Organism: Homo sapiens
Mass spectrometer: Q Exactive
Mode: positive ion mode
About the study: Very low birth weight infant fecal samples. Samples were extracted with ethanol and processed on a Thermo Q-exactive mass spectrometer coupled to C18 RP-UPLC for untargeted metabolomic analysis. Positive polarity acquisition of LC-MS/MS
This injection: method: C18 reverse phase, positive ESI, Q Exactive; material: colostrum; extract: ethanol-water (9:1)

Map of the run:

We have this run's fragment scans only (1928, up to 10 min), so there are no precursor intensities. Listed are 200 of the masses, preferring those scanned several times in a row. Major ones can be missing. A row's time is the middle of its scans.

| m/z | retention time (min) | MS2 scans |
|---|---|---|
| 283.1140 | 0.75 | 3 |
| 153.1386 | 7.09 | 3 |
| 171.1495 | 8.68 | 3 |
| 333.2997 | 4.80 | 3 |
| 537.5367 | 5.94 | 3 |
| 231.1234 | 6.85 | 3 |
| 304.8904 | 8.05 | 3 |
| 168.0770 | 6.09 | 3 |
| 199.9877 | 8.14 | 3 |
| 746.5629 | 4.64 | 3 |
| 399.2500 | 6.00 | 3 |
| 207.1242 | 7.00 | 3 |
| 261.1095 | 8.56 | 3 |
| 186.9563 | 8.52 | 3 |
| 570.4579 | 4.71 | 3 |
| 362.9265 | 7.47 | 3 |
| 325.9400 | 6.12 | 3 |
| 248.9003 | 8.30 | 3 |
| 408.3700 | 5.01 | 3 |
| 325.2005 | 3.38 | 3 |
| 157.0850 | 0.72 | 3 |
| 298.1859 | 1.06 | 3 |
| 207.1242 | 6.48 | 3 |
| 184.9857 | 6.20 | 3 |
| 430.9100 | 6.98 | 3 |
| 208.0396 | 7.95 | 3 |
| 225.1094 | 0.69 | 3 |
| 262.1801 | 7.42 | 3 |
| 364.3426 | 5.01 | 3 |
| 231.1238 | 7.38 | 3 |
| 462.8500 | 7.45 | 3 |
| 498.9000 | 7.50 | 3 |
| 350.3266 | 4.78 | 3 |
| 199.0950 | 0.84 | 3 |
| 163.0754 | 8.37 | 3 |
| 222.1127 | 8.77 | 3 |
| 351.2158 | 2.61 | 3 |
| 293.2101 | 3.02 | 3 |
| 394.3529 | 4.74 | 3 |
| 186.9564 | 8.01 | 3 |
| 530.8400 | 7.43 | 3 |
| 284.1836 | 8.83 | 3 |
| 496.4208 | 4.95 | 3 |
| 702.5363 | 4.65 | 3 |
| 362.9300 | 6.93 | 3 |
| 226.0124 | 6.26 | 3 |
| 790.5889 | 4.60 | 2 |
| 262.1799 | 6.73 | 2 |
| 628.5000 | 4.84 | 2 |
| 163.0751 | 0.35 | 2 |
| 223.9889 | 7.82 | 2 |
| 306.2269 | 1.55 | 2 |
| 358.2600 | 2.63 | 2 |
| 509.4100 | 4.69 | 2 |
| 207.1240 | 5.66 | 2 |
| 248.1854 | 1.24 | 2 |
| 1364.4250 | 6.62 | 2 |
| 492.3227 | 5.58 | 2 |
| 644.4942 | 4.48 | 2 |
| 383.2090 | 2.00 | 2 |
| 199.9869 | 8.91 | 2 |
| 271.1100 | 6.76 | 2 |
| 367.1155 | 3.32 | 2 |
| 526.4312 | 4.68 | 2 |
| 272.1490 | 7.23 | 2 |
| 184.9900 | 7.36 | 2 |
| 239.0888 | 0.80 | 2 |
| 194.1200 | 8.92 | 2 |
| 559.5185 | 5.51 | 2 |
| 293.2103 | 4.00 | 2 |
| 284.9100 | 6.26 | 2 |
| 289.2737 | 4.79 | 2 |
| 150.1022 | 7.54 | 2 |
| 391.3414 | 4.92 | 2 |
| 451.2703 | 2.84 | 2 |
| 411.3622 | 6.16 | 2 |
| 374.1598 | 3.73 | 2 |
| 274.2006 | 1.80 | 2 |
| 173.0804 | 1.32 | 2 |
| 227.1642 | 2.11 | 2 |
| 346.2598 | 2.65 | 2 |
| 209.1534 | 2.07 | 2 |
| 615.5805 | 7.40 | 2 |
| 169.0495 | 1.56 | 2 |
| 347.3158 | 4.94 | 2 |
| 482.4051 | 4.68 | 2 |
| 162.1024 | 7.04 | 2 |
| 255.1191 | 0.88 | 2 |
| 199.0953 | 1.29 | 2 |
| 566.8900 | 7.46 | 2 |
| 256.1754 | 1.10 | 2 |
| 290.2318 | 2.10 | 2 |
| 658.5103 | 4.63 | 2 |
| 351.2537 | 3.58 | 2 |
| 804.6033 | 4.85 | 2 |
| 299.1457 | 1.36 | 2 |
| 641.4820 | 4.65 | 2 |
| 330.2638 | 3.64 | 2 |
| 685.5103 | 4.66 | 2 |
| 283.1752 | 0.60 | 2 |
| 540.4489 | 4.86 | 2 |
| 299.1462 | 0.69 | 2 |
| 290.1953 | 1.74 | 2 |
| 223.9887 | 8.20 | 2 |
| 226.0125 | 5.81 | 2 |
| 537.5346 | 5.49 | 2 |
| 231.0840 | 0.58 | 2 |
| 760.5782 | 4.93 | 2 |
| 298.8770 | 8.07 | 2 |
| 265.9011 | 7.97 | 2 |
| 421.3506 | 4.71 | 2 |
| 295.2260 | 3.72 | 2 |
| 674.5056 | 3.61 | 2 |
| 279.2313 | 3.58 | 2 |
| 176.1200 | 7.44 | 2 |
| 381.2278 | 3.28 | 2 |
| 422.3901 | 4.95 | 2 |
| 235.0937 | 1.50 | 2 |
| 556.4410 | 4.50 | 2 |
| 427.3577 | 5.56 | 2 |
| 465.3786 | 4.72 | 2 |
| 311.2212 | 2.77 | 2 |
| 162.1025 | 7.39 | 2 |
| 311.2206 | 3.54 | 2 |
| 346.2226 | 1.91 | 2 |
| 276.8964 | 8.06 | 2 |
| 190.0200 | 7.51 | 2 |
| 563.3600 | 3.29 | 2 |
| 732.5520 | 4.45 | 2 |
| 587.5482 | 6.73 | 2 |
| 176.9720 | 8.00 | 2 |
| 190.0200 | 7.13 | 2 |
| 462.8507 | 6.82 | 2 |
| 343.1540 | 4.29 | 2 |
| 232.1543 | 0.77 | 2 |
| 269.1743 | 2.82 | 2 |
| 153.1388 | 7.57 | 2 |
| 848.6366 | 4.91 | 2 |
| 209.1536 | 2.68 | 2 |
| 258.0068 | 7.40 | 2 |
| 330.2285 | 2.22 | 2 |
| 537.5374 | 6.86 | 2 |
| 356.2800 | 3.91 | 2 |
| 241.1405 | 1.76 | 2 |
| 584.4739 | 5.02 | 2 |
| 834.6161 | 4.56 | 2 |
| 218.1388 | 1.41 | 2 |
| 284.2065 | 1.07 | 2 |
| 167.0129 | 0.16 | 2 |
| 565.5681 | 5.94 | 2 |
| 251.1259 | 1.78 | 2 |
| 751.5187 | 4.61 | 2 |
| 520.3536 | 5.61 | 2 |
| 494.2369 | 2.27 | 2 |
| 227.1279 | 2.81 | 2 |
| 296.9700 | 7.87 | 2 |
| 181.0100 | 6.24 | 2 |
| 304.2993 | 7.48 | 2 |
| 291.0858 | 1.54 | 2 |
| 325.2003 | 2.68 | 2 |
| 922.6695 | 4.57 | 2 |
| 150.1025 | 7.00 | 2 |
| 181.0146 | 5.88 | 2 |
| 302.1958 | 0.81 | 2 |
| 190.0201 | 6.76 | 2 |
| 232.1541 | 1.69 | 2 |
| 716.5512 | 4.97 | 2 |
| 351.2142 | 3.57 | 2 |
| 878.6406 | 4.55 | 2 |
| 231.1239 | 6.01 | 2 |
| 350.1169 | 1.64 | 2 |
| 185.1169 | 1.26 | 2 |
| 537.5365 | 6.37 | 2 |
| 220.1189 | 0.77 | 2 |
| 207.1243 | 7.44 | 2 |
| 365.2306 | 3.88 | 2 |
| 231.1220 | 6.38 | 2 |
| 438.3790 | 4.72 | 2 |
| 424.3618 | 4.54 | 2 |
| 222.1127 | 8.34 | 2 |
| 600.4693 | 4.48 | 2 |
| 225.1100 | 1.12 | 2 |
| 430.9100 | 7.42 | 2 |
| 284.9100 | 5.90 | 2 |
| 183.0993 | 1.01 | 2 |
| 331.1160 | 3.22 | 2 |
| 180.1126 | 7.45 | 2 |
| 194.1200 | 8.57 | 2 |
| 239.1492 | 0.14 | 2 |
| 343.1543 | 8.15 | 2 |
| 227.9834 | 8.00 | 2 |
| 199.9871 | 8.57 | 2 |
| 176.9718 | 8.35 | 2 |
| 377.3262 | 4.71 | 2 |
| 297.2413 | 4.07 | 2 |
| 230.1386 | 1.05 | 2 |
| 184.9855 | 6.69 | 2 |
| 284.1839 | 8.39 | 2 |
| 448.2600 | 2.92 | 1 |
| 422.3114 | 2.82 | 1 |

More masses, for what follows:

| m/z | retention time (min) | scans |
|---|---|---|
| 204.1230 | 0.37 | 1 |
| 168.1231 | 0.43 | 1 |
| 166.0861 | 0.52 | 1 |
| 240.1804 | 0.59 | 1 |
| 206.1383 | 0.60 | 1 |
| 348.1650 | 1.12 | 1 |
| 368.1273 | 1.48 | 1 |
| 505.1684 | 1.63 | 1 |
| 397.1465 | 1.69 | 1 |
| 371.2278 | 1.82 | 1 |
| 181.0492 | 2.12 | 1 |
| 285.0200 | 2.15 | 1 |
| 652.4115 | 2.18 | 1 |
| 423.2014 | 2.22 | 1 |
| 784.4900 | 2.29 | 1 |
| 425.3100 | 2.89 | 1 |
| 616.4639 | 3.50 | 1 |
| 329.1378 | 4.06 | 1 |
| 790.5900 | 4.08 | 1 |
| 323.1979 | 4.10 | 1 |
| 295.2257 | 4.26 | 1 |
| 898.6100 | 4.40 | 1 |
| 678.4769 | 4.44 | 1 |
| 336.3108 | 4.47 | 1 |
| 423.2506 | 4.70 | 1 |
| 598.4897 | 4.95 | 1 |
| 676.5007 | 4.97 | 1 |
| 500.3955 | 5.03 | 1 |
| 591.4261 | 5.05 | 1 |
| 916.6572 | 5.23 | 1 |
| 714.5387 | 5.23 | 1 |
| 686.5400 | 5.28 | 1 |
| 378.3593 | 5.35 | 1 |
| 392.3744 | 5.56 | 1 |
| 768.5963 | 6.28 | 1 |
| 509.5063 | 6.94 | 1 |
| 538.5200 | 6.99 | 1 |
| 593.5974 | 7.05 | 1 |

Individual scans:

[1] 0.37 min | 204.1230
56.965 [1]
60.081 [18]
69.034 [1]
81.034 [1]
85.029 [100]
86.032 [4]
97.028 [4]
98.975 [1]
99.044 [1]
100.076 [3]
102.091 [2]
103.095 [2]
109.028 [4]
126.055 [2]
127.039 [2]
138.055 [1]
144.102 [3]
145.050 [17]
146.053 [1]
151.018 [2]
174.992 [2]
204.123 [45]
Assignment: C9H18NO4, seen as [M]+. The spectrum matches Acetylcarnitine, CC(=O)OC(CC(=O)O)C[N+](C)(C)C (MSI level 2).
Peaks:
m/z 60.081 C3H10N+ protonated trimethylamine
m/z 85.029 C4H5O2+ acylcarnitine marker
m/z 144.102 C7H14NO2+ loss of C2H4O2
m/z 145.050 C6H9O4+ (*CC(CC(=O)O)OC(C)=O)
m/z 204.123 C9H18NO4+ (precursor)

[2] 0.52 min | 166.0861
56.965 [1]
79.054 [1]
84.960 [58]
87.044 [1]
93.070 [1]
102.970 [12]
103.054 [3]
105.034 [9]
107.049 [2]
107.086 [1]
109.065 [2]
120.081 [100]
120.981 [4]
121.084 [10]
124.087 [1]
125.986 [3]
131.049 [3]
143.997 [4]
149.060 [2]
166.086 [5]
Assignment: Likely Phenylalanine, NC(Cc1ccccc1)C(=O)O (C9H11NO2, [M+H]+). Confidence 0.83.
Peaks:
m/z 105.034 C7H5O+ loss of C2H7NO
m/z 120.081 C8H10N+ phenylalanine immonium
m/z 166.086 C9H12NO2+ (precursor)
Chance of each structure for C9H11NO2 [M+H]+:
Phenylalanine, NC(Cc1ccccc1)C(=O)O: 0.83
something else: 0.17

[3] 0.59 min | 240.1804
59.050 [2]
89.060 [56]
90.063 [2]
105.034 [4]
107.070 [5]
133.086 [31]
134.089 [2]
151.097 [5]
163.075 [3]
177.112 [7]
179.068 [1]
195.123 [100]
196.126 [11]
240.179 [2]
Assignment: Likely 3,6,9,12-Tetraoxatetradecan-1-ol, CCOCCOCCOCCOCCO (C10H22O5, [M+NH4]+). Confidence 0.73.
Peaks:
m/z 89.060 C4H9O2+
m/z 107.070 C4H11O3+ (*OCCOCCO)
m/z 151.097 C6H15O4+ (*OCCOCCOCCO)
m/z 177.112 C8H17O4+
m/z 195.123 C8H19O5+ loss of C2H7N
m/z 240.179 C10H26NO5+ (precursor)
Chance of each structure for C10H22O5 [M+NH4]+:
3,6,9,12-Tetraoxatetradecan-1-ol, CCOCCOCCOCCOCCO: 0.73
something else: 0.27

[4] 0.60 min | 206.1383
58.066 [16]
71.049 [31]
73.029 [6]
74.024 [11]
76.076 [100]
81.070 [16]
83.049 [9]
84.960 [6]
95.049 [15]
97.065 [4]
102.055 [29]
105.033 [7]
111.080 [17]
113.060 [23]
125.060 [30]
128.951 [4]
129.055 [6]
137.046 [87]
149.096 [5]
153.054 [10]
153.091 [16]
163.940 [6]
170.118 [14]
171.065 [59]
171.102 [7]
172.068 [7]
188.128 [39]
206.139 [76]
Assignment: [M+H]+ of C9H19NO4; probably Dexpanthenol, CC(C)(CO)C(O)C(=O)NCCCO or a near isomer. Confidence 0.75.
Peaks:
m/z 58.066 C3H8N+
m/z 71.049 C4H7O+
m/z 73.029 C3H5O2+
m/z 74.024 C2H4NO2+
m/z 76.076 C3H10NO+
m/z 81.070 C6H9+
m/z 83.049 C5H7O+
m/z 95.049 C6H7O+
m/z 102.055 C4H8NO2+
m/z 105.033 C7H5O+
m/z 111.080 C7H11O+
m/z 113.060 C6H9O2+
m/z 125.060 C7H9O2+
m/z 129.055 C6H9O3+
m/z 153.091 C9H13O2+ loss of 2 H2O + NH3
m/z 170.118 C9H16NO2+ loss of 2 H2O
m/z 171.102 C9H15O3+ loss of H2O + NH3
m/z 188.128 C9H18NO3+ loss of H2O
m/z 206.139 C9H20NO4+ (precursor)
Chance of each structure for C9H19NO4 [M+H]+:
Dexpanthenol, CC(C)(CO)C(O)C(=O)NCCCO: 0.48
2,4-dihydroxy-N-(3-hydroxypropyl)-2,3-dimethylbutanamide, CC(CO)C(C)(O)C(=O)NCCCO: 0.04
CC(C)(CO)C(O)C(=O)OCCCN (in silico): 0.03
something else: 0.45

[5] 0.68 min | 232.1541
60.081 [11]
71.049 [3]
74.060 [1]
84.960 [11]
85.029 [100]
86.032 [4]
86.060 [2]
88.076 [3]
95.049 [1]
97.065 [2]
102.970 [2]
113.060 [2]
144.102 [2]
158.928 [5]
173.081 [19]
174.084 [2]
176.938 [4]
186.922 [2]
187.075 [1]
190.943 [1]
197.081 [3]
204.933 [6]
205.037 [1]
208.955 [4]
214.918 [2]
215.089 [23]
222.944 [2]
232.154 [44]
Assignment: acylcarnitine; CAR 4:0; C11H21NO4; [M+H]+.
Peaks:
m/z 60.081 C3H10N+
m/z 85.029 C4H5O2+
m/z 173.081 C8H13O4+ loss of C3H9N
m/z 232.154 C11H22NO4+ (precursor)

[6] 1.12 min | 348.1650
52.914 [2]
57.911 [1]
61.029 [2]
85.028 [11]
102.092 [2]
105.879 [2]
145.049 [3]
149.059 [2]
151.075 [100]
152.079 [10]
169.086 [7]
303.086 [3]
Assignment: [M+NH4]+ of C15H22O8; probably COc1cc(CCO)ccc1OC1OC(CO)C(O)C(O)C1O or a near isomer. Confidence 0.80. Likely class: Organooxygen compounds.
Peaks:
m/z 85.028 C4H5O2+
m/z 151.075 C9H11O2+
m/z 169.086 C9H13O3+
Chance of each structure for C15H22O8 [M+NH4]+:
COc1cc(CCO)ccc1OC1OC(CO)C(O)C(O)C1O: 0.12
COc1cc(CCOC2OC(CO)C(O)C(O)C2O)ccc1O: 0.08
COc1ccc(CCO)cc1OC1OC(CO)C(O)C(O)C1O (in silico): 0.03
something else: 0.77

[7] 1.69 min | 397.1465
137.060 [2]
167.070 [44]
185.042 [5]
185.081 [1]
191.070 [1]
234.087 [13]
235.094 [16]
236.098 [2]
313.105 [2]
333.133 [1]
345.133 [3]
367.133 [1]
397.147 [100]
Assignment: Tentatively Dihydrosyringin, COc1cc(CCCO)cc(OC)c1OC1OC(CO)C(O)C(O)C1O or a related isomer (C17H26O9, [M+Na]+). Confidence 0.51.
Peaks:
m/z 167.070 C9H11O3+
m/z 185.042 C6H10NaO5+
m/z 234.087 C11H15NaO4+•
m/z 235.094 C11H16NaO4+
m/z 397.147 C17H26NaO9+ (precursor)
Chance of each structure for C17H26O9 [M+Na]+:
Dihydrosyringin, COc1cc(CCCO)cc(OC)c1OC1OC(CO)C(O)C(O)C1O: 0.41
something else: 0.59

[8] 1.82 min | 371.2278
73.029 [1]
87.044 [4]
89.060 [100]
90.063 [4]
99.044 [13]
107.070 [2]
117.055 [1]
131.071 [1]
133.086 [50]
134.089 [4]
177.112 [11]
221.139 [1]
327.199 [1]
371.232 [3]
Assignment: Octaethylene glycol, OCCOCCOCCOCCOCCOCCOCCOCCO; C16H34O9, [M+H]+. No standard was run. Confidence 0.91.
Peaks:
m/z 89.060 C4H9O2+ (*CCOCCO)
m/z 99.044 C5H7O2+
m/z 133.086 C6H13O3+ (*CCOCCOCCO)
m/z 177.112 C8H17O4+ (*CCOCCOCCOCCO)
Chance of each structure for C16H34O9 [M+H]+:
Octaethylene glycol, OCCOCCOCCOCCOCCOCCOCCOCCO: 0.91
something else: 0.09

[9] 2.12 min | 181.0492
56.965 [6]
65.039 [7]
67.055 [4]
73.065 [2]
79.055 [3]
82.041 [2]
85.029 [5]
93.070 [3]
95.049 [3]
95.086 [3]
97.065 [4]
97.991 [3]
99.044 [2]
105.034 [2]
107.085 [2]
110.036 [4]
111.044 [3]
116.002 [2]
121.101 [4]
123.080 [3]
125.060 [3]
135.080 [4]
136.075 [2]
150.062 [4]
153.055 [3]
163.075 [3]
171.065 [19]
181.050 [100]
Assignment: [M+H-H2O]+ of C9H10O5; best candidate, uncertain: Syringic acid, COc1cc(C(=O)O)cc(OC)c1O.

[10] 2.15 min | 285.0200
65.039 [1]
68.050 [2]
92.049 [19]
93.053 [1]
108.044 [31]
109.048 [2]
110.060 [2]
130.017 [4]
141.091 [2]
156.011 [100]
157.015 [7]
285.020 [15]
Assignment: Sulfachloropyridazine, C10H9ClN4O2S, [M+H]+, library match (level 2). SMILES Nc1ccc(S(=O)(=O)Nc2ccc(Cl)nn2)cc1 Could also be Sulfaclozine (Nc1ccc(S(=O)(=O)Nc2cncc(Cl)n2)cc1).
Peaks:
m/z 65.039 C5H5+
m/z 68.050 C4H6N+
m/z 92.049 C6H6N+
m/z 108.044 C6H6NO+
m/z 110.060 C6H8NO+
m/z 130.017 C4H5ClN3+
m/z 156.011 C6H6NO2S+
m/z 285.020 C10H10ClN4O2S+ (precursor)

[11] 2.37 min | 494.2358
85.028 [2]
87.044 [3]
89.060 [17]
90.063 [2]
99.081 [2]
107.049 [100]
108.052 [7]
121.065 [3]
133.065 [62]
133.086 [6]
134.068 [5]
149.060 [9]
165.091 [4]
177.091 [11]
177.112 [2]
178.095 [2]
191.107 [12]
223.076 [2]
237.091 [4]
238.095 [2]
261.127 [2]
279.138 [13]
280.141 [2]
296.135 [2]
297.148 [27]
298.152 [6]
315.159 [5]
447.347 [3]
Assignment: [M+NH4]+ of 1,7-bis(4-hydroxyphenyl)-5-[(2R,3R,4S,5S,6R)-3,4,5-trihydroxy-6-(hydroxymethyl)oxan-2-yl]oxyheptan-3-one (C25H32O9); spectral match. O=C(CCc1ccc(O)cc1)CC(CCc1ccc(O)cc1)OC1OC(CO)C(O)C(O)C1O Isomers are not excluded.
Peaks:
m/z 85.028 C4H5O2+
m/z 107.049 C7H7O+
m/z 121.065 C8H9O+
m/z 133.065 C9H9O+
m/z 149.060 C9H9O2+
m/z 165.091 C10H13O2+
m/z 177.091 C11H13O2+
m/z 191.107 C12H15O2+
m/z 297.148 C19H21O3+
m/z 315.159 C19H23O4+

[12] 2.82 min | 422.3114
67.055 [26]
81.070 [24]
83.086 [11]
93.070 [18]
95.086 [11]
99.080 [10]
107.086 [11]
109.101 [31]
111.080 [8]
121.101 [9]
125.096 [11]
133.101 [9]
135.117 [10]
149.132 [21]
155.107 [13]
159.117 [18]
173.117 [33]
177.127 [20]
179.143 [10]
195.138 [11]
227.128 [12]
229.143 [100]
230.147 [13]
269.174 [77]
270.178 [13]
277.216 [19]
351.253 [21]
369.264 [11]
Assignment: Likely the lipid MG 18:1;O3 (C21H40O7, [M+NH4]+). Confidence 0.73.
Peaks:
m/z 67.055 C5H7+
m/z 81.070 C6H9+
m/z 83.086 C6H11+
m/z 93.070 C7H9+
m/z 95.086 C7H11+
m/z 99.080 C6H11O+
m/z 107.086 C8H11+
m/z 109.101 C8H13+
m/z 111.080 C7H11O+
m/z 121.101 C9H13+
m/z 125.096 C8H13O+
m/z 133.101 C10H13+
m/z 135.117 C10H15+
m/z 149.132 C11H17+
m/z 155.107 C9H15O2+
m/z 159.117 C12H15+
m/z 173.117 C9H17O3+
m/z 177.127 C12H17O+
m/z 179.143 C12H19O+
m/z 195.138 C12H19O2+
m/z 227.128 C12H19O4+
m/z 229.143 C12H21O4+
m/z 277.216 C18H29O2+
m/z 351.253 C21H35O4+
m/z 369.264 C21H37O5+ loss of 2 H2O + NH3

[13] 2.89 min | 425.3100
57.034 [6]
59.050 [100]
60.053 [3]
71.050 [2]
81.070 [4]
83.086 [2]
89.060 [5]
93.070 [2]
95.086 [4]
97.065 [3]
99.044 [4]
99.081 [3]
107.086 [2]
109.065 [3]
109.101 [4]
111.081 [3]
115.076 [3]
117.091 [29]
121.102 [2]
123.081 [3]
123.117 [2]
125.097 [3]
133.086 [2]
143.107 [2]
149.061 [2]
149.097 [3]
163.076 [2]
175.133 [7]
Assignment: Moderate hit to PPG (7), CC(O)COC(C)COC(C)COC(C)COC(C)COC(C)COC(C)CO; C21H44O8 as [M+H]+. The formula is firmer than the structure.
Peaks:
m/z 57.034 C3H5O+
m/z 59.050 C3H7O+
m/z 89.060 C4H9O2+
m/z 99.081 C6H11O+
m/z 115.076 C6H11O2+
m/z 117.091 C6H13O2+
m/z 123.081 C8H11O+
m/z 175.133 C9H19O3+

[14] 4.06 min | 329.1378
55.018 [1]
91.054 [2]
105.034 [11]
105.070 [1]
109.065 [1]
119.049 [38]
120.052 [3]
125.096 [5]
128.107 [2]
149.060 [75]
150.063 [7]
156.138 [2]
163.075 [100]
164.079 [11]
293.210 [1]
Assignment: [M+H]+ of C19H20O5; best candidate, uncertain: 2-(2-benzoyloxyethoxy)ethyl 4-methylbenzoate, Cc1ccc(C(=O)OCCOCCOC(=O)c2ccccc2)cc1. Confidence 0.62.
Peaks:
m/z 105.034 C7H5O+
m/z 119.049 C8H7O+
m/z 125.096 C8H13O+
m/z 149.060 C9H9O2+
m/z 163.075 C10H11O2+
Chance of each structure for C19H20O5 [M+H]+:
2-(2-benzoyloxyethoxy)ethyl 4-methylbenzoate, Cc1ccc(C(=O)OCCOCCOC(=O)c2ccccc2)cc1: 0.62
something else: 0.38

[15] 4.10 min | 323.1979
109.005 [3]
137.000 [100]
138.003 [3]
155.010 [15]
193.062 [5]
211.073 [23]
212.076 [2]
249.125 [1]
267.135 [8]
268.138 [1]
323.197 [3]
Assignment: Likely butyl 3-dibutoxyphosphorylpropanoate, CCCCOC(=O)CCP(=O)(OCCCC)OCCCC (C15H31O5P, [M+H]+). Confidence 0.73.
Peaks:
m/z 137.000 C3H6O4P+
m/z 155.010 C3H8O5P+
m/z 193.062 C7H14O4P+
m/z 211.073 C7H16O5P+
m/z 267.135 C11H24O5P+ loss of C4H8
m/z 323.197 C15H32O5P+ (precursor)
Chance of each structure for C15H31O5P [M+H]+:
butyl 3-dibutoxyphosphorylpropanoate, CCCCOC(=O)CCP(=O)(OCCCC)OCCCC: 0.73
something else: 0.27

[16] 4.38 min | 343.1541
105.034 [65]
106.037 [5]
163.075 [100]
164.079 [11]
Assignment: [M+H]+ of C20H22O5; best candidate, uncertain: Di(propylene glycol) dibenzoate, CC(COCC(C)OC(=O)c1ccccc1)OC(=O)c1ccccc1. Confidence 0.61. Likely class: Benzene and substituted derivatives.
Peaks:
m/z 105.034 C7H5O+
m/z 163.075 C10H11O2+
Chance of each structure for C20H22O5 [M+H]+:
Di(propylene glycol) dibenzoate, CC(COCC(C)OC(=O)c1ccccc1)OC(=O)c1ccccc1: 0.61
2-(2-benzoyloxypropoxy)propyl benzoate, CC(COC(=O)c1ccccc1)OCC(C)OC(=O)c1ccccc1: 0.11
3-(3-benzoyloxypropoxy)propyl benzoate, O=C(OCCCOCCCOC(=O)c1ccccc1)c1ccccc1: 0.10
2-(1-benzoyloxypropan-2-yloxy)propyl benzoate, CC(COC(=O)c1ccccc1)OC(C)COC(=O)c1ccccc1: 0.09
something else: 0.09

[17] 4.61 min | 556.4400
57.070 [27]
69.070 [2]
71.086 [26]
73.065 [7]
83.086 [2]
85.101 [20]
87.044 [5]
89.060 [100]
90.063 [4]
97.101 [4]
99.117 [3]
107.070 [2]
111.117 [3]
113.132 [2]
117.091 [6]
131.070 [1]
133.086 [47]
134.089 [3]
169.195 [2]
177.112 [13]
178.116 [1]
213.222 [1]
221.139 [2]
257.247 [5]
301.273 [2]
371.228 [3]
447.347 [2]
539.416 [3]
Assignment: [M+NH4]+ of C28H58O9; probably Octaethylene glycol monododecyl ether, CCCCCCCCCCCCOCCOCCOCCOCCOCCOCCOCCOCCO or a near isomer. Confidence 0.74.
Peaks:
m/z 57.070 C4H9+
m/z 71.086 C5H11+
m/z 73.065 C4H9O+
m/z 85.101 C6H13+
m/z 87.044 C4H7O2+
m/z 89.060 C4H9O2+
m/z 117.091 C6H13O2+
m/z 133.086 C6H13O3+
m/z 177.112 C8H17O4+
m/z 257.247 C16H33O2+

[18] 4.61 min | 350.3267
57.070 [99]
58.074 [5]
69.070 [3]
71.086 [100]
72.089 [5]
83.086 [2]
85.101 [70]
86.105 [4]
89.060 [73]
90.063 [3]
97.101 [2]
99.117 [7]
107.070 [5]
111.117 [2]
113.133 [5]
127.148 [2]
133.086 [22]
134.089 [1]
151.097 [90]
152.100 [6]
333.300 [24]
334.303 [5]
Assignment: Tentatively 2-[2-(2-tridecoxyethoxy)ethoxy]ethanol, CCCCCCCCCCCCCOCCOCCOCCO or a related isomer (C19H40O4, [M+NH4]+). Confidence 0.59.
Peaks:
m/z 57.070 C4H9+
m/z 71.086 C5H11+
m/z 85.101 C6H13+
m/z 99.117 C7H15+
m/z 107.070 C4H11O3+
m/z 113.133 C8H17+
m/z 151.097 C6H15O4+
m/z 333.300 C19H41O4+ loss of NH3

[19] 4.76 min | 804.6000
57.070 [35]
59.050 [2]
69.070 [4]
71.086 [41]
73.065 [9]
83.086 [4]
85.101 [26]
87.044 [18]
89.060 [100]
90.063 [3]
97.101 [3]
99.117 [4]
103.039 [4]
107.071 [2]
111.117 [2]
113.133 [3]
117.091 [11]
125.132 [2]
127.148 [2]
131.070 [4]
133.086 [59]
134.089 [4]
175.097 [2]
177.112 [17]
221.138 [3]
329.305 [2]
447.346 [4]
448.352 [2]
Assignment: Tentatively CCCCCCCCCCCCCCOCCOCCOCCOCCOCCOCCOCCOCCOCCOCCOCCOCCOCCO or a related isomer (C40H82O14, [M+NH4]+). Confidence 0.52.
Peaks:
m/z 57.070 C4H9+
m/z 69.070 C5H9+
m/z 71.086 C5H11+
m/z 73.065 C4H9O+
m/z 85.101 C6H13+
m/z 87.044 C4H7O2+
m/z 89.060 C4H9O2+
m/z 103.039 C4H7O3+
m/z 117.091 C6H13O2+
m/z 131.070 C6H11O3+
m/z 133.086 C6H13O3+
m/z 177.112 C8H17O4+

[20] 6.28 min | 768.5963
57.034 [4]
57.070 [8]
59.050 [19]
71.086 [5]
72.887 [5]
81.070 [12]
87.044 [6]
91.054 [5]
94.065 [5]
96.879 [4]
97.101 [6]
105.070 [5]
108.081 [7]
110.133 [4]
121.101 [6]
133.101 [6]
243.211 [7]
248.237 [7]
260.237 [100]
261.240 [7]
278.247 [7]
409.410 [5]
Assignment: Tentatively the lipid HexCer 38:3;O3 (C44H81NO9, [M+H]+). This scan alone may not settle the call. Confidence 0.74.
Peaks:
m/z 57.034 C3H5O+
m/z 57.070 C4H9+
m/z 59.050 C3H7O+
m/z 71.086 C5H11+
m/z 81.070 C6H9+
m/z 87.044 C4H7O2+
m/z 91.054 C7H7+
m/z 94.065 C6H8N+
m/z 97.101 C7H13+
m/z 105.070 C8H9+
m/z 108.081 C7H10N+
m/z 121.101 C9H13+
m/z 133.101 C10H13+
m/z 243.211 C18H27+
m/z 248.237 C17H30N+
m/z 260.237 C18H30N+
m/z 278.247 C18H32NO+

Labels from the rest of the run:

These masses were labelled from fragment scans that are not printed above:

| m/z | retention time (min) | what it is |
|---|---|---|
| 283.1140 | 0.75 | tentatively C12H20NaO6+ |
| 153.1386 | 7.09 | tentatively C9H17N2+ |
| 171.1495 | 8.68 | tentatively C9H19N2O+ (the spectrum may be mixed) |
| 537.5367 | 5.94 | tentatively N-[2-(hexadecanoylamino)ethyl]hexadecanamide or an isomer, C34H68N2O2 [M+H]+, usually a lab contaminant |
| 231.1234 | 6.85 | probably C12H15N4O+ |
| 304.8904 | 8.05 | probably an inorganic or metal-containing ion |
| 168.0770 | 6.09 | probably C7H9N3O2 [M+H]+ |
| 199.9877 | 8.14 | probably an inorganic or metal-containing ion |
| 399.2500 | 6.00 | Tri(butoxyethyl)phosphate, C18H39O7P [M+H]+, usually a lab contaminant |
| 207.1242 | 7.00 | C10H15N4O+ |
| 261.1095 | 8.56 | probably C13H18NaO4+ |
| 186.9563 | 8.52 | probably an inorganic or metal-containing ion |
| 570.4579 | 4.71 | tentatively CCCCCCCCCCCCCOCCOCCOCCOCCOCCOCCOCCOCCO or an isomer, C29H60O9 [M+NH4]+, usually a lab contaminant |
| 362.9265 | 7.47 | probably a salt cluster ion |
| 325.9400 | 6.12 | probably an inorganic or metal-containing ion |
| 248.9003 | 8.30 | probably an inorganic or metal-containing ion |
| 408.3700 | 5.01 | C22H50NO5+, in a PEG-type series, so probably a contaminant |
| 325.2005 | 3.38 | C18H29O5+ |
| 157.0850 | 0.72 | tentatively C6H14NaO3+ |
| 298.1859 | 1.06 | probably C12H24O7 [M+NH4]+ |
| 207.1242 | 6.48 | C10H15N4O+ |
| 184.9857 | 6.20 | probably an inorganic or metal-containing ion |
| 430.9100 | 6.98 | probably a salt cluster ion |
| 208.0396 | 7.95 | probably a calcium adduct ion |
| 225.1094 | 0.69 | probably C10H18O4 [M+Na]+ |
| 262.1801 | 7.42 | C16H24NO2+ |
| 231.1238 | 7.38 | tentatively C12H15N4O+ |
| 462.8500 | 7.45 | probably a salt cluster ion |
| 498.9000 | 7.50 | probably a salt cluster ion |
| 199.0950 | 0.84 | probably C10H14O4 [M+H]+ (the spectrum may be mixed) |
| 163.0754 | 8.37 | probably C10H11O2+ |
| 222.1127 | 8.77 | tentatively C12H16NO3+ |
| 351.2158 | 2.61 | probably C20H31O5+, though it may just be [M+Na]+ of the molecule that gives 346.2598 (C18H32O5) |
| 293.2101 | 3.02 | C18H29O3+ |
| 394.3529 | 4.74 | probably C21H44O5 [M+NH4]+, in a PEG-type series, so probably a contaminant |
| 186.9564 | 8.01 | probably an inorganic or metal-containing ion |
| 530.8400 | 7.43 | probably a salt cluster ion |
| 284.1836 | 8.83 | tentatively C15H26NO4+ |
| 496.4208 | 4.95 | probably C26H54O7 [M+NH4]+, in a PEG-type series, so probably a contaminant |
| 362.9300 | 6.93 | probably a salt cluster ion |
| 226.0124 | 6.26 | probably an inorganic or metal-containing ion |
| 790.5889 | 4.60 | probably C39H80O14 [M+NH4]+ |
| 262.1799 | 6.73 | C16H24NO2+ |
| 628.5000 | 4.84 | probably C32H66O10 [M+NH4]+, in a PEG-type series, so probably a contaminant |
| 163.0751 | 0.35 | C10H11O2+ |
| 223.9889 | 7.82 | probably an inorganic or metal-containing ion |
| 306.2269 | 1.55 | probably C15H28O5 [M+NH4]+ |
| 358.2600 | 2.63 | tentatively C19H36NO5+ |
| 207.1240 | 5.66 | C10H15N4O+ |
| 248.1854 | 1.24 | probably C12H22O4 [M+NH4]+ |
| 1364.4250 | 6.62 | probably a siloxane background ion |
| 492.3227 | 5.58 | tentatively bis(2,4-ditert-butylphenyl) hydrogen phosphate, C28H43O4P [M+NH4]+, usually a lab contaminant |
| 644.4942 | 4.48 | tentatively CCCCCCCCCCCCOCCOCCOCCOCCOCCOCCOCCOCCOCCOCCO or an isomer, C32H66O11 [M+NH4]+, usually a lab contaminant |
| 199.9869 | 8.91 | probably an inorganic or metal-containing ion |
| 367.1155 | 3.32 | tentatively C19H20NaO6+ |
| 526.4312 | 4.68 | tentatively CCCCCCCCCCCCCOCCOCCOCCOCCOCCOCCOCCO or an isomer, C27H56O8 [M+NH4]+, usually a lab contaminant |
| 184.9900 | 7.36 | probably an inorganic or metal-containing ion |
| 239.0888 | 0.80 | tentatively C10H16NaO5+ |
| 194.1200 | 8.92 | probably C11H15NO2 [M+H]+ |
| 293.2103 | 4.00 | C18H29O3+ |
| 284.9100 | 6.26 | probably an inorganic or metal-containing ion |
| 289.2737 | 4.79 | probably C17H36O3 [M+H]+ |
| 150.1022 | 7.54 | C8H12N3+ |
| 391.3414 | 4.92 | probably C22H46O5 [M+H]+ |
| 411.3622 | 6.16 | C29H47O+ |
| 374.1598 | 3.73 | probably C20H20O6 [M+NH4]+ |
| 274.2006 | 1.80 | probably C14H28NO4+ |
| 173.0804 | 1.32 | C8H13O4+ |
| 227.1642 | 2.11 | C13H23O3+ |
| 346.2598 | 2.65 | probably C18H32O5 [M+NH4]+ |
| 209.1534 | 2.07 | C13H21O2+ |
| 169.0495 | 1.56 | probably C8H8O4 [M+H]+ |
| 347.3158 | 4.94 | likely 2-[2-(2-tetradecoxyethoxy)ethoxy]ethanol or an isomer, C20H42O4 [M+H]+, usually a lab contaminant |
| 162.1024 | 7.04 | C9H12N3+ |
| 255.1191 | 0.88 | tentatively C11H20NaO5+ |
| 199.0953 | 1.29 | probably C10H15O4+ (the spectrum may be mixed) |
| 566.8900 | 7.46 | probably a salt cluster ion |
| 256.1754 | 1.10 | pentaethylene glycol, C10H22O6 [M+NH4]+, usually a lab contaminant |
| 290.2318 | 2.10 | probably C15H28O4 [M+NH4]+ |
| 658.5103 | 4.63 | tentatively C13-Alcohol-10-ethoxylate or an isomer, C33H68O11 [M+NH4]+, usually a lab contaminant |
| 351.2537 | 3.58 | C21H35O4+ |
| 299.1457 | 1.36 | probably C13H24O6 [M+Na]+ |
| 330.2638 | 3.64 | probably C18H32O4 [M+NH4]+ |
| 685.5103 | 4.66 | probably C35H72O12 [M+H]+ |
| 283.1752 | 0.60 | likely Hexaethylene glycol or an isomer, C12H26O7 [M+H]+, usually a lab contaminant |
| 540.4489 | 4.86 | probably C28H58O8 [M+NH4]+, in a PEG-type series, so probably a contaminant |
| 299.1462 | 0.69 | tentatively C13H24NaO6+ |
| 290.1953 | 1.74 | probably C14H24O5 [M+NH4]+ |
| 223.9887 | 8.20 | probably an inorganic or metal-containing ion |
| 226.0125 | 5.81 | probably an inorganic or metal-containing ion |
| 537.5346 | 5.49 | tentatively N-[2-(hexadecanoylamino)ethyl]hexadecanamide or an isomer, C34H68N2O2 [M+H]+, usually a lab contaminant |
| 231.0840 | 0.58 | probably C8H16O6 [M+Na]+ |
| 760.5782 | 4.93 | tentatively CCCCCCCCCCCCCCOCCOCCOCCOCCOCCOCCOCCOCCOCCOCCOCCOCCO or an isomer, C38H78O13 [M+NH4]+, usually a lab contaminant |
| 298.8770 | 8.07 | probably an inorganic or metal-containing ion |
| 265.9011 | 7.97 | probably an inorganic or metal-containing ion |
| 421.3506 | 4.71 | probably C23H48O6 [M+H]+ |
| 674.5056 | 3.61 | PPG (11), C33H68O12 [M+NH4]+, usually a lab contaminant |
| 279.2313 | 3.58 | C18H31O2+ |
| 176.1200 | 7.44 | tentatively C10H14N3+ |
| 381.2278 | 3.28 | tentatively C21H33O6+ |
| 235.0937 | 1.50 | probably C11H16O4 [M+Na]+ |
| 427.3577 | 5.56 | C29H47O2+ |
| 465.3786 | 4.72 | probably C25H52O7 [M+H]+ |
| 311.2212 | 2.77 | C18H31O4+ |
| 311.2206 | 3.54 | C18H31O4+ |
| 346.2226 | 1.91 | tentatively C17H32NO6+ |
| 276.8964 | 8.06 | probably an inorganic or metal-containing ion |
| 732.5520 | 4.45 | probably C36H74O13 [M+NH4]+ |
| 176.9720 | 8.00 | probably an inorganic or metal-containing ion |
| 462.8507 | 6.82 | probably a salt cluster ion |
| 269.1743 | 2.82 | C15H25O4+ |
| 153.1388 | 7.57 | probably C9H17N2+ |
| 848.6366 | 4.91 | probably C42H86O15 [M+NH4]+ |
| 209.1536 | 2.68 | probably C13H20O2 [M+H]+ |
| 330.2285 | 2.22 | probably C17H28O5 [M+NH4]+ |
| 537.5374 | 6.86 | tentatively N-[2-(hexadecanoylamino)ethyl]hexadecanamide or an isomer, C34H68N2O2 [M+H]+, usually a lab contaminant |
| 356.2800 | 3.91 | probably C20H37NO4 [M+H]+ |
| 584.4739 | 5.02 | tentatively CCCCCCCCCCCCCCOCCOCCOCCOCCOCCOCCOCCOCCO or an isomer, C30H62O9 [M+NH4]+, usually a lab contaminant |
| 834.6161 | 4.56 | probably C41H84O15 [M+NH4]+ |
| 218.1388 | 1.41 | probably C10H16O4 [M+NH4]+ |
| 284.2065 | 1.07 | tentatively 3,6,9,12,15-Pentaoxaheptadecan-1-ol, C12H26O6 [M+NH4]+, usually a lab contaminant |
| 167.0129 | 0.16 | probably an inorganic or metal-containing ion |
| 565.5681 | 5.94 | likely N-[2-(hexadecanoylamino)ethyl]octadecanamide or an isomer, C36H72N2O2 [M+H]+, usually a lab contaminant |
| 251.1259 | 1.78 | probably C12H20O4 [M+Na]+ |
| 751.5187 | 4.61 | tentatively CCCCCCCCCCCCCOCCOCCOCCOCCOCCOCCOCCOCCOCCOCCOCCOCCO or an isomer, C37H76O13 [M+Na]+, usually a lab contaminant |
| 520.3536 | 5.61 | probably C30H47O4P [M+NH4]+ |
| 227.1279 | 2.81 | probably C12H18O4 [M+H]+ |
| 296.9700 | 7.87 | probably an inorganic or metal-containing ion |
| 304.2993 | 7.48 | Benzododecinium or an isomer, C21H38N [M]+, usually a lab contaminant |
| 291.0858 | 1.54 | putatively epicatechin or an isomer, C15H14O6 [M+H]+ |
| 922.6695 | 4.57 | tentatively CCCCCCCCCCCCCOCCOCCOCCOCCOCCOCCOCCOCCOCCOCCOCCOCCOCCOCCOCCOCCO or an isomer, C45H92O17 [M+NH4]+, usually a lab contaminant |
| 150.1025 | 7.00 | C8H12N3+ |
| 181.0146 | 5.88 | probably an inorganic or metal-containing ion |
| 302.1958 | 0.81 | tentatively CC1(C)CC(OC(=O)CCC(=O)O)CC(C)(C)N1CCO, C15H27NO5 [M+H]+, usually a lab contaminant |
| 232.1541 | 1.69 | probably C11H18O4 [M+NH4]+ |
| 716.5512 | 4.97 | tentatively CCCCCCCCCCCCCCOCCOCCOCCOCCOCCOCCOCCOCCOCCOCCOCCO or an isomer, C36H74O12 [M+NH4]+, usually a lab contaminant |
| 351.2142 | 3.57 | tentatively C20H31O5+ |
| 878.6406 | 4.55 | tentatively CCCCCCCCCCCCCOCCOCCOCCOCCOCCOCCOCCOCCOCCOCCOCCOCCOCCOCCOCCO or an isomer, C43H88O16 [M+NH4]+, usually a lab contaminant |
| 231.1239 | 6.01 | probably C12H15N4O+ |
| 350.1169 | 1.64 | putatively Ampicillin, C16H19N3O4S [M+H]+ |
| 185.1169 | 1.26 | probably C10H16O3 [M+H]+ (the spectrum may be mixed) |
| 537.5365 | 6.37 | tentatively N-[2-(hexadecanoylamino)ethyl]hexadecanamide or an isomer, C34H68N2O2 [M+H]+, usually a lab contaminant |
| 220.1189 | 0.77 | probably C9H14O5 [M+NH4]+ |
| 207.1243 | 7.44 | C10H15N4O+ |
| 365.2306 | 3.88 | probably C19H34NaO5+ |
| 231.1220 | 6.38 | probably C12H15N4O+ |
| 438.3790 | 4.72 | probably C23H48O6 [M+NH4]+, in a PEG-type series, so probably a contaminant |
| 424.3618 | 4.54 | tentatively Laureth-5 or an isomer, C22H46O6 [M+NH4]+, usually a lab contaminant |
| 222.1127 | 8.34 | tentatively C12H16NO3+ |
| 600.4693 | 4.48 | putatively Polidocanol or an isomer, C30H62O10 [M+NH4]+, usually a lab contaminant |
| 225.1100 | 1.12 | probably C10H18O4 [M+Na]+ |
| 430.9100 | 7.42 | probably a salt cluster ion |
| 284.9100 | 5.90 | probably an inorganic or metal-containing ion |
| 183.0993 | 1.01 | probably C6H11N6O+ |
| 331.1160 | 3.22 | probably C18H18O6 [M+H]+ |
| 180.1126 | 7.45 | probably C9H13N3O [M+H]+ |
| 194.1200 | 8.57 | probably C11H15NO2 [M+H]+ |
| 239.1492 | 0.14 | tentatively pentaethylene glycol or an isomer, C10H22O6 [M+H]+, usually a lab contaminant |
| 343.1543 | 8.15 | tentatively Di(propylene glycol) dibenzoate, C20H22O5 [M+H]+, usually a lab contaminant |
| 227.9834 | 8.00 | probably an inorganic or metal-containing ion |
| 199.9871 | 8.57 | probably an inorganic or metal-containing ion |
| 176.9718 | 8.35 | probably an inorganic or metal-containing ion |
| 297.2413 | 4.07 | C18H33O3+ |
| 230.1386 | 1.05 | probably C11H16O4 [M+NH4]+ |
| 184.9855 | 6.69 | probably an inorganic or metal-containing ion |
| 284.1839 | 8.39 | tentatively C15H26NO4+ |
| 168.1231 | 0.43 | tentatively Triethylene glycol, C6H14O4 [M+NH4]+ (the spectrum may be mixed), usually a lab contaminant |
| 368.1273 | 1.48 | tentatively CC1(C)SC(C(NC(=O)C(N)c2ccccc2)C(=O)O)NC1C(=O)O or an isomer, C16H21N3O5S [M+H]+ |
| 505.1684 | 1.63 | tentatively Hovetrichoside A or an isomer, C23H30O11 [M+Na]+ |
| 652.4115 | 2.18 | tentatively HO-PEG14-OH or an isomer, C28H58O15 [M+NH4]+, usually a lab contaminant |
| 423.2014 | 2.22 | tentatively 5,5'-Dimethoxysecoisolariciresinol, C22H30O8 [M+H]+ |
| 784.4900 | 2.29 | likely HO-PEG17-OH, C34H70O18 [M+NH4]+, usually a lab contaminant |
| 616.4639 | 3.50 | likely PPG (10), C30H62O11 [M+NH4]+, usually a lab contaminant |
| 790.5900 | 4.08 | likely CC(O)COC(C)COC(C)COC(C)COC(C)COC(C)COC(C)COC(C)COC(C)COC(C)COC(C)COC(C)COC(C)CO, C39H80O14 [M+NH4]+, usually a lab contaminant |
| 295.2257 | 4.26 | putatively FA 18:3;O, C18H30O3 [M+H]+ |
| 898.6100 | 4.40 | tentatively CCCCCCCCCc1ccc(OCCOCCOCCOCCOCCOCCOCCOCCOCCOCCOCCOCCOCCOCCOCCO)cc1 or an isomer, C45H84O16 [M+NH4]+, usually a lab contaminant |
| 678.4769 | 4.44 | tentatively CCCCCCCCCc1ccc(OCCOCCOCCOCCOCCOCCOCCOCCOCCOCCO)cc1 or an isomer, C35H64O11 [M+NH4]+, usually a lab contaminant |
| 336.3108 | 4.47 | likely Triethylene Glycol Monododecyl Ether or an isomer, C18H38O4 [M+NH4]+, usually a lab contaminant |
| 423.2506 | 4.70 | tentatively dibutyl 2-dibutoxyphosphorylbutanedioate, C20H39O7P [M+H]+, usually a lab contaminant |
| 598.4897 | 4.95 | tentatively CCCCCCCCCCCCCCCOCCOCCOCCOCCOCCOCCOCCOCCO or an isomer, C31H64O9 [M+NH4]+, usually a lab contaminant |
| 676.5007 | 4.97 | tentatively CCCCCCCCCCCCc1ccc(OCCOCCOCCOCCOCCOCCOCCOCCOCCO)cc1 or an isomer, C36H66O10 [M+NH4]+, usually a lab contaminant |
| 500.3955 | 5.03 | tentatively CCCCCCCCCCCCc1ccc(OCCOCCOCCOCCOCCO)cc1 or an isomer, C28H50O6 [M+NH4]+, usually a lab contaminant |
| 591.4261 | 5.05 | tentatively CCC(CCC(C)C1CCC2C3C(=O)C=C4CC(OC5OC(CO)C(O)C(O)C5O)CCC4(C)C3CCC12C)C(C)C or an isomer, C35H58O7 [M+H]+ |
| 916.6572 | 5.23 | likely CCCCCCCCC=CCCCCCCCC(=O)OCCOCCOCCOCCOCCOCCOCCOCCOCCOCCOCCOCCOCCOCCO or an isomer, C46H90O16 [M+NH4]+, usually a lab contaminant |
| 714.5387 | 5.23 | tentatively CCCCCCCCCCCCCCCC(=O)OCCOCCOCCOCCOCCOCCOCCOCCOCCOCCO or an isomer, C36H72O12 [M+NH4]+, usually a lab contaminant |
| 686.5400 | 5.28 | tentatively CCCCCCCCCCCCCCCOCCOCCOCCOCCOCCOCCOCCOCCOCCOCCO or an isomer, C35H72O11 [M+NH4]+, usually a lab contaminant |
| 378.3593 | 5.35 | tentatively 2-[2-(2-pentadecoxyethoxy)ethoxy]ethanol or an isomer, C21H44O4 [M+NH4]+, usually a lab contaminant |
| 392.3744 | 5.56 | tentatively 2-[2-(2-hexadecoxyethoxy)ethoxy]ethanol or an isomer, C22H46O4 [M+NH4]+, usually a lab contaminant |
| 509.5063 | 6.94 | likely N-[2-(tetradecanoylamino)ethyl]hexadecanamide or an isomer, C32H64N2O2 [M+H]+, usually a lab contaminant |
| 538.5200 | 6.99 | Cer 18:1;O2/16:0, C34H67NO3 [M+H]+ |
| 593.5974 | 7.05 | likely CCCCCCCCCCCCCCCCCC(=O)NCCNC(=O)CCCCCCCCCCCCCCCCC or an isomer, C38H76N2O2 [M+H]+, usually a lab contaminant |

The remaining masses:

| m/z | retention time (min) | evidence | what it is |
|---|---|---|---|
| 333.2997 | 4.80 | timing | probably [M+H]+ of the molecule that gives 350.3266 (tentatively 2-[2-(2-tridecoxyethoxy)ethoxy]ethanol or an isomer), usually a lab contaminant |
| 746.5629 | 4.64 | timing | probably [M+NH4]+ of the molecule that gives 751.5187 (C37H76O13), usually a lab contaminant |
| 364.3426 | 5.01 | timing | probably [M+NH4]+ of the molecule that gives 347.3158 (likely 2-[2-(2-tetradecoxyethoxy)ethoxy]ethanol or an isomer), usually a lab contaminant |
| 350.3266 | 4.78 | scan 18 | tentatively 2-[2-(2-tridecoxyethoxy)ethoxy]ethanol or an isomer, C19H40O4 [M+NH4]+, usually a lab contaminant |
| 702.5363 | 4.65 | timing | probably [M+NH4]+ of the molecule that gives 685.5103 (C35H72O12) |
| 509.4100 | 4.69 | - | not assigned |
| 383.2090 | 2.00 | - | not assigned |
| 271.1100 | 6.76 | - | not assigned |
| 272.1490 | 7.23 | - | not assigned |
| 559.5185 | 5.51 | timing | probably [M+Na]+ of the molecule that gives 537.5346 (tentatively N-[2-(hexadecanoylamino)ethyl]hexadecanamide or an isomer), usually a lab contaminant |
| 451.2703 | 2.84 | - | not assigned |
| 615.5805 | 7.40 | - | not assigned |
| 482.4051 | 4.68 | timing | probably [M+NH4]+ of the molecule that gives 465.3786 (C25H52O7) |
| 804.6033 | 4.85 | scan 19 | tentatively CCCCCCCCCCCCCCOCCOCCOCCOCCOCCOCCOCCOCCOCCOCCOCCOCCOCCO or an isomer, C40H82O14 [M+NH4]+, usually a lab contaminant |
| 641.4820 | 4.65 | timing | probably [M+H]+ of the molecule that gives 658.5103 (tentatively C13-Alcohol-10-ethoxylate or an isomer), usually a lab contaminant |
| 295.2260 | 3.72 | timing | probably [M+H-H2O]+ of the molecule that gives 330.2638 (C18H32O4) |
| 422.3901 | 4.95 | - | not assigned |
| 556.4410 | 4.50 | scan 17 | likely Octaethylene glycol monododecyl ether or an isomer, C28H58O9 [M+NH4]+, usually a lab contaminant |
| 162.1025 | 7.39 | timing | probably [M+H-H2O]+ of the molecule that gives 180.1126 (C9H13N3O) |
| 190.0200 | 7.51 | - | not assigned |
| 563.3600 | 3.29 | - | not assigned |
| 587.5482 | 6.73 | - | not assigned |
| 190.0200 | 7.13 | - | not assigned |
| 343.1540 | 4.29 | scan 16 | tentatively Di(propylene glycol) dibenzoate, C20H22O5 [M+H]+, usually a lab contaminant |
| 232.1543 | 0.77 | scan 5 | CAR 4:0, C11H21NO4 [M+H]+ |
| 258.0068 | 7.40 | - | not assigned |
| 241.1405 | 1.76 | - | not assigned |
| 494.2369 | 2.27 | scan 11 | putatively 1,7-bis(4-hydroxyphenyl)-5-[(2R,3R,4S,5S,6R)-3,4,5-trihydroxy-6-(hydroxymethyl)oxan-2-yl]oxyheptan-3-one or an isomer, C25H32O9 [M+NH4]+ |
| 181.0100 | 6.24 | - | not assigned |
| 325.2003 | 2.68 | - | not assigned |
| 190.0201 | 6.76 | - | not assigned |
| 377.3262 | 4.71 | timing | probably [M+H]+ of the molecule that gives 394.3529 (C21H44O5), in a PEG-type series, so probably a contaminant |
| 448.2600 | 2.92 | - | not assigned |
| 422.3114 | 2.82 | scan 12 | likely MG 18:1;O3, C21H40O7 [M+NH4]+ |
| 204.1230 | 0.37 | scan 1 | putatively Acetylcarnitine, C9H18NO4 [M]+ |
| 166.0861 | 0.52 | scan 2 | likely Phenylalanine, C9H11NO2 [M+H]+ |
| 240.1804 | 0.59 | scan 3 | likely 3,6,9,12-Tetraoxatetradecan-1-ol, C10H22O5 [M+NH4]+, usually a lab contaminant |
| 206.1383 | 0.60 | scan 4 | likely Dexpanthenol or an isomer, C9H19NO4 [M+H]+ |
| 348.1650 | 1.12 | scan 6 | likely COc1cc(CCO)ccc1OC1OC(CO)C(O)C(O)C1O or an isomer, C15H22O8 [M+NH4]+ |
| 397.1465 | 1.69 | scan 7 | tentatively Dihydrosyringin or an isomer, C17H26O9 [M+Na]+ |
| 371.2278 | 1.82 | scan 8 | Octaethylene glycol, C16H34O9 [M+H]+, usually a lab contaminant |
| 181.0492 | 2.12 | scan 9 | tentatively Syringic acid, C9H10O5 [M+H-H2O]+ |
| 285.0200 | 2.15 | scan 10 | putatively Sulfachloropyridazine or an isomer, C10H9ClN4O2S [M+H]+, often an added standard |
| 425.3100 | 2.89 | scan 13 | tentatively PPG (7) or an isomer, C21H44O8 [M+H]+, usually a lab contaminant |
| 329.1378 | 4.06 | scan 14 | tentatively 2-(2-benzoyloxyethoxy)ethyl 4-methylbenzoate, C19H20O5 [M+H]+, usually a lab contaminant |
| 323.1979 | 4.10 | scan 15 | likely butyl 3-dibutoxyphosphorylpropanoate, C15H31O5P [M+H]+, usually a lab contaminant |
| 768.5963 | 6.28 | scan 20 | tentatively HexCer 38:3;O3, C44H81NO9 [M+H]+ |

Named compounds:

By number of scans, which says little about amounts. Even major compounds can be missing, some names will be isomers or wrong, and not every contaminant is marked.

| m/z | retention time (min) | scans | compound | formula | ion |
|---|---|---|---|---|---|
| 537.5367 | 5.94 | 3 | tentatively N-[2-(hexadecanoylamino)ethyl]hexadecanamide or an isomer, usually a lab contaminant | C34H68N2O2 | [M+H]+ |
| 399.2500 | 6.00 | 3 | Tri(butoxyethyl)phosphate, usually a lab contaminant | C18H39O7P | [M+H]+ |
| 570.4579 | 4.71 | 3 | tentatively CCCCCCCCCCCCCOCCOCCOCCOCCOCCOCCOCCOCCO or an isomer, usually a lab contaminant | C29H60O9 | [M+NH4]+ |
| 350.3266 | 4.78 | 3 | tentatively 2-[2-(2-tridecoxyethoxy)ethoxy]ethanol or an isomer, usually a lab contaminant | C19H40O4 | [M+NH4]+ |
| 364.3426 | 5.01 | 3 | likely 2-[2-(2-tetradecoxyethoxy)ethoxy]ethanol or an isomer, usually a lab contaminant | C20H42O4 | probably [M+NH4]+ |
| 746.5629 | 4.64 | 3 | tentatively CCCCCCCCCCCCCOCCOCCOCCOCCOCCOCCOCCOCCOCCOCCOCCOCCO or an isomer, usually a lab contaminant | C37H76O13 | probably [M+NH4]+ |
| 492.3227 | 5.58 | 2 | tentatively bis(2,4-ditert-butylphenyl) hydrogen phosphate, usually a lab contaminant | C28H43O4P | [M+NH4]+ |
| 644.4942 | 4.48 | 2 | tentatively CCCCCCCCCCCCOCCOCCOCCOCCOCCOCCOCCOCCOCCOCCO or an isomer, usually a lab contaminant | C32H66O11 | [M+NH4]+ |
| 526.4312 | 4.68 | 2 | tentatively CCCCCCCCCCCCCOCCOCCOCCOCCOCCOCCOCCO or an isomer, usually a lab contaminant | C27H56O8 | [M+NH4]+ |
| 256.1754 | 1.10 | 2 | pentaethylene glycol, usually a lab contaminant | C10H22O6 | [M+NH4]+ |
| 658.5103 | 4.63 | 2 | tentatively C13-Alcohol-10-ethoxylate or an isomer, usually a lab contaminant | C33H68O11 | [M+NH4]+ |
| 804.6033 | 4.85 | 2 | tentatively CCCCCCCCCCCCCCOCCOCCOCCOCCOCCOCCOCCOCCOCCOCCOCCOCCOCCO or an isomer, usually a lab contaminant | C40H82O14 | [M+NH4]+ |
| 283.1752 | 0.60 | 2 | likely Hexaethylene glycol or an isomer, usually a lab contaminant | C12H26O7 | [M+H]+ |
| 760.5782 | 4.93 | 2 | tentatively CCCCCCCCCCCCCCOCCOCCOCCOCCOCCOCCOCCOCCOCCOCCOCCOCCO or an isomer, usually a lab contaminant | C38H78O13 | [M+NH4]+ |
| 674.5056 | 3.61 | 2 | PPG (11), usually a lab contaminant | C33H68O12 | [M+NH4]+ |
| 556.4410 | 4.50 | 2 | likely Octaethylene glycol monododecyl ether or an isomer, usually a lab contaminant | C28H58O9 | [M+NH4]+ |
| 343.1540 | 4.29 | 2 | tentatively Di(propylene glycol) dibenzoate, usually a lab contaminant | C20H22O5 | [M+H]+ |
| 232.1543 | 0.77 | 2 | CAR 4:0 | C11H21NO4 | [M+H]+ |
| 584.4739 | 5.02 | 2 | tentatively CCCCCCCCCCCCCCOCCOCCOCCOCCOCCOCCOCCOCCO or an isomer, usually a lab contaminant | C30H62O9 | [M+NH4]+ |
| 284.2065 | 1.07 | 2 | tentatively 3,6,9,12,15-Pentaoxaheptadecan-1-ol, usually a lab contaminant | C12H26O6 | [M+NH4]+ |
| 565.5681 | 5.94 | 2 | likely N-[2-(hexadecanoylamino)ethyl]octadecanamide or an isomer, usually a lab contaminant | C36H72N2O2 | [M+H]+ |
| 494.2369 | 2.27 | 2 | putatively 1,7-bis(4-hydroxyphenyl)-5-[(2R,3R,4S,5S,6R)-3,4,5-trihydroxy-6-(hydroxymethyl)oxan-2-yl]oxyheptan-3-one or an isomer | C25H32O9 | [M+NH4]+ |
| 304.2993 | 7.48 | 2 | Benzododecinium or an isomer, usually a lab contaminant | C21H38N | [M]+ |
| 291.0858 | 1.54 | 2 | putatively epicatechin or an isomer | C15H14O6 | [M+H]+ |
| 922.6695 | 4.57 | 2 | tentatively CCCCCCCCCCCCCOCCOCCOCCOCCOCCOCCOCCOCCOCCOCCOCCOCCOCCOCCOCCOCCO or an isomer, usually a lab contaminant | C45H92O17 | [M+NH4]+ |
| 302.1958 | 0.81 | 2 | tentatively CC1(C)CC(OC(=O)CCC(=O)O)CC(C)(C)N1CCO, usually a lab contaminant | C15H27NO5 | [M+H]+ |
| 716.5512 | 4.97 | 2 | tentatively CCCCCCCCCCCCCCOCCOCCOCCOCCOCCOCCOCCOCCOCCOCCOCCO or an isomer, usually a lab contaminant | C36H74O12 | [M+NH4]+ |
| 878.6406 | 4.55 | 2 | tentatively CCCCCCCCCCCCCOCCOCCOCCOCCOCCOCCOCCOCCOCCOCCOCCOCCOCCOCCOCCO or an isomer, usually a lab contaminant | C43H88O16 | [M+NH4]+ |
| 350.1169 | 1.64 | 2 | putatively Ampicillin | C16H19N3O4S | [M+H]+ |
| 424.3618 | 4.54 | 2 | tentatively Laureth-5 or an isomer, usually a lab contaminant | C22H46O6 | [M+NH4]+ |
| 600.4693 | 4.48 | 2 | putatively Polidocanol or an isomer, usually a lab contaminant | C30H62O10 | [M+NH4]+ |
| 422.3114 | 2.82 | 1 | likely MG 18:1;O3 | C21H40O7 | [M+NH4]+ |
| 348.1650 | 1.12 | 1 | likely COc1cc(CCO)ccc1OC1OC(CO)C(O)C(O)C1O or an isomer | C15H22O8 | [M+NH4]+ |
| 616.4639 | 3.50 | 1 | likely PPG (10), usually a lab contaminant | C30H62O11 | [M+NH4]+ |
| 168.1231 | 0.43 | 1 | tentatively Triethylene glycol (the spectrum may be mixed), usually a lab contaminant | C6H14O4 | [M+NH4]+ |
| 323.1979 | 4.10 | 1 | likely butyl 3-dibutoxyphosphorylpropanoate, usually a lab contaminant | C15H31O5P | [M+H]+ |
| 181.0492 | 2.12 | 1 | tentatively Syringic acid | C9H10O5 | [M+H-H2O]+ |
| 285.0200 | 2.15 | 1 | putatively Sulfachloropyridazine or an isomer, often an added standard | C10H9ClN4O2S | [M+H]+ |
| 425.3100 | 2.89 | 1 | tentatively PPG (7) or an isomer, usually a lab contaminant | C21H44O8 | [M+H]+ |
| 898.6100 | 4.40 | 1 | tentatively CCCCCCCCCc1ccc(OCCOCCOCCOCCOCCOCCOCCOCCOCCOCCOCCOCCOCCOCCOCCO)cc1 or an isomer, usually a lab contaminant | C45H84O16 | [M+NH4]+ |
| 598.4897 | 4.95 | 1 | tentatively CCCCCCCCCCCCCCCOCCOCCOCCOCCOCCOCCOCCOCCO or an isomer, usually a lab contaminant | C31H64O9 | [M+NH4]+ |
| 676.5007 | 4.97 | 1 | tentatively CCCCCCCCCCCCc1ccc(OCCOCCOCCOCCOCCOCCOCCOCCOCCO)cc1 or an isomer, usually a lab contaminant | C36H66O10 | [M+NH4]+ |
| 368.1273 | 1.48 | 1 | tentatively CC1(C)SC(C(NC(=O)C(N)c2ccccc2)C(=O)O)NC1C(=O)O or an isomer | C16H21N3O5S | [M+H]+ |
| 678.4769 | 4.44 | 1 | tentatively CCCCCCCCCc1ccc(OCCOCCOCCOCCOCCOCCOCCOCCOCCOCCO)cc1 or an isomer, usually a lab contaminant | C35H64O11 | [M+NH4]+ |
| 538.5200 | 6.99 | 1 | Cer 18:1;O2/16:0 | C34H67NO3 | [M+H]+ |
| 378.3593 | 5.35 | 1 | tentatively 2-[2-(2-pentadecoxyethoxy)ethoxy]ethanol or an isomer, usually a lab contaminant | C21H44O4 | [M+NH4]+ |
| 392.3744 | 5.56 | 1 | tentatively 2-[2-(2-hexadecoxyethoxy)ethoxy]ethanol or an isomer, usually a lab contaminant | C22H46O4 | [M+NH4]+ |
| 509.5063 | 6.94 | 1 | likely N-[2-(tetradecanoylamino)ethyl]hexadecanamide or an isomer, usually a lab contaminant | C32H64N2O2 | [M+H]+ |
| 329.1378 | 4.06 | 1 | tentatively 2-(2-benzoyloxyethoxy)ethyl 4-methylbenzoate, usually a lab contaminant | C19H20O5 | [M+H]+ |
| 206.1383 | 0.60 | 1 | likely Dexpanthenol or an isomer | C9H19NO4 | [M+H]+ |
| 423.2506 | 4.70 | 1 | tentatively dibutyl 2-dibutoxyphosphorylbutanedioate, usually a lab contaminant | C20H39O7P | [M+H]+ |
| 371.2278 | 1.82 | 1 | Octaethylene glycol, usually a lab contaminant | C16H34O9 | [M+H]+ |
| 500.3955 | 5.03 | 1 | tentatively CCCCCCCCCCCCc1ccc(OCCOCCOCCOCCOCCO)cc1 or an isomer, usually a lab contaminant | C28H50O6 | [M+NH4]+ |
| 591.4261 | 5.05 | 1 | tentatively CCC(CCC(C)C1CCC2C3C(=O)C=C4CC(OC5OC(CO)C(O)C(O)C5O)CCC4(C)C3CCC12C)C(C)C or an isomer | C35H58O7 | [M+H]+ |
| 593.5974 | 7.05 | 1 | likely CCCCCCCCCCCCCCCCCC(=O)NCCNC(=O)CCCCCCCCCCCCCCCCC or an isomer, usually a lab contaminant | C38H76N2O2 | [M+H]+ |
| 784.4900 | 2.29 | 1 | likely HO-PEG17-OH, usually a lab contaminant | C34H70O18 | [M+NH4]+ |
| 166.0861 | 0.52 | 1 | likely Phenylalanine | C9H11NO2 | [M+H]+ |
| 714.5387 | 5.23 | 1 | tentatively CCCCCCCCCCCCCCCC(=O)OCCOCCOCCOCCOCCOCCOCCOCCOCCOCCO or an isomer, usually a lab contaminant | C36H72O12 | [M+NH4]+ |
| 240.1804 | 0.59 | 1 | likely 3,6,9,12-Tetraoxatetradecan-1-ol, usually a lab contaminant | C10H22O5 | [M+NH4]+ |
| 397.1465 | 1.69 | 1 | tentatively Dihydrosyringin or an isomer | C17H26O9 | [M+Na]+ |
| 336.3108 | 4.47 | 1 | likely Triethylene Glycol Monododecyl Ether or an isomer, usually a lab contaminant | C18H38O4 | [M+NH4]+ |
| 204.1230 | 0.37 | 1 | putatively Acetylcarnitine | C9H18NO4 | [M]+ |
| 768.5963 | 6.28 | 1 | tentatively HexCer 38:3;O3 | C44H81NO9 | [M+H]+ |
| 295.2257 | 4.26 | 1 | putatively FA 18:3;O | C18H30O3 | [M+H]+ |
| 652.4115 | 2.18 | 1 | tentatively HO-PEG14-OH or an isomer, usually a lab contaminant | C28H58O15 | [M+NH4]+ |
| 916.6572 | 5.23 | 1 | likely CCCCCCCCC=CCCCCCCCC(=O)OCCOCCOCCOCCOCCOCCOCCOCCOCCOCCOCCOCCOCCOCCO or an isomer, usually a lab contaminant | C46H90O16 | [M+NH4]+ |
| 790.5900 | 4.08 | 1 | likely CC(O)COC(C)COC(C)COC(C)COC(C)COC(C)COC(C)COC(C)COC(C)COC(C)COC(C)COC(C)COC(C)CO, usually a lab contaminant | C39H80O14 | [M+NH4]+ |
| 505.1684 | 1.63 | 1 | tentatively Hovetrichoside A or an isomer | C23H30O11 | [M+Na]+ |
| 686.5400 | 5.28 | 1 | tentatively CCCCCCCCCCCCCCCOCCOCCOCCOCCOCCOCCOCCOCCOCCOCCO or an isomer, usually a lab contaminant | C35H72O11 | [M+NH4]+ |
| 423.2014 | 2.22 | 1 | tentatively 5,5'-Dimethoxysecoisolariciresinol | C22H30O8 | [M+H]+ |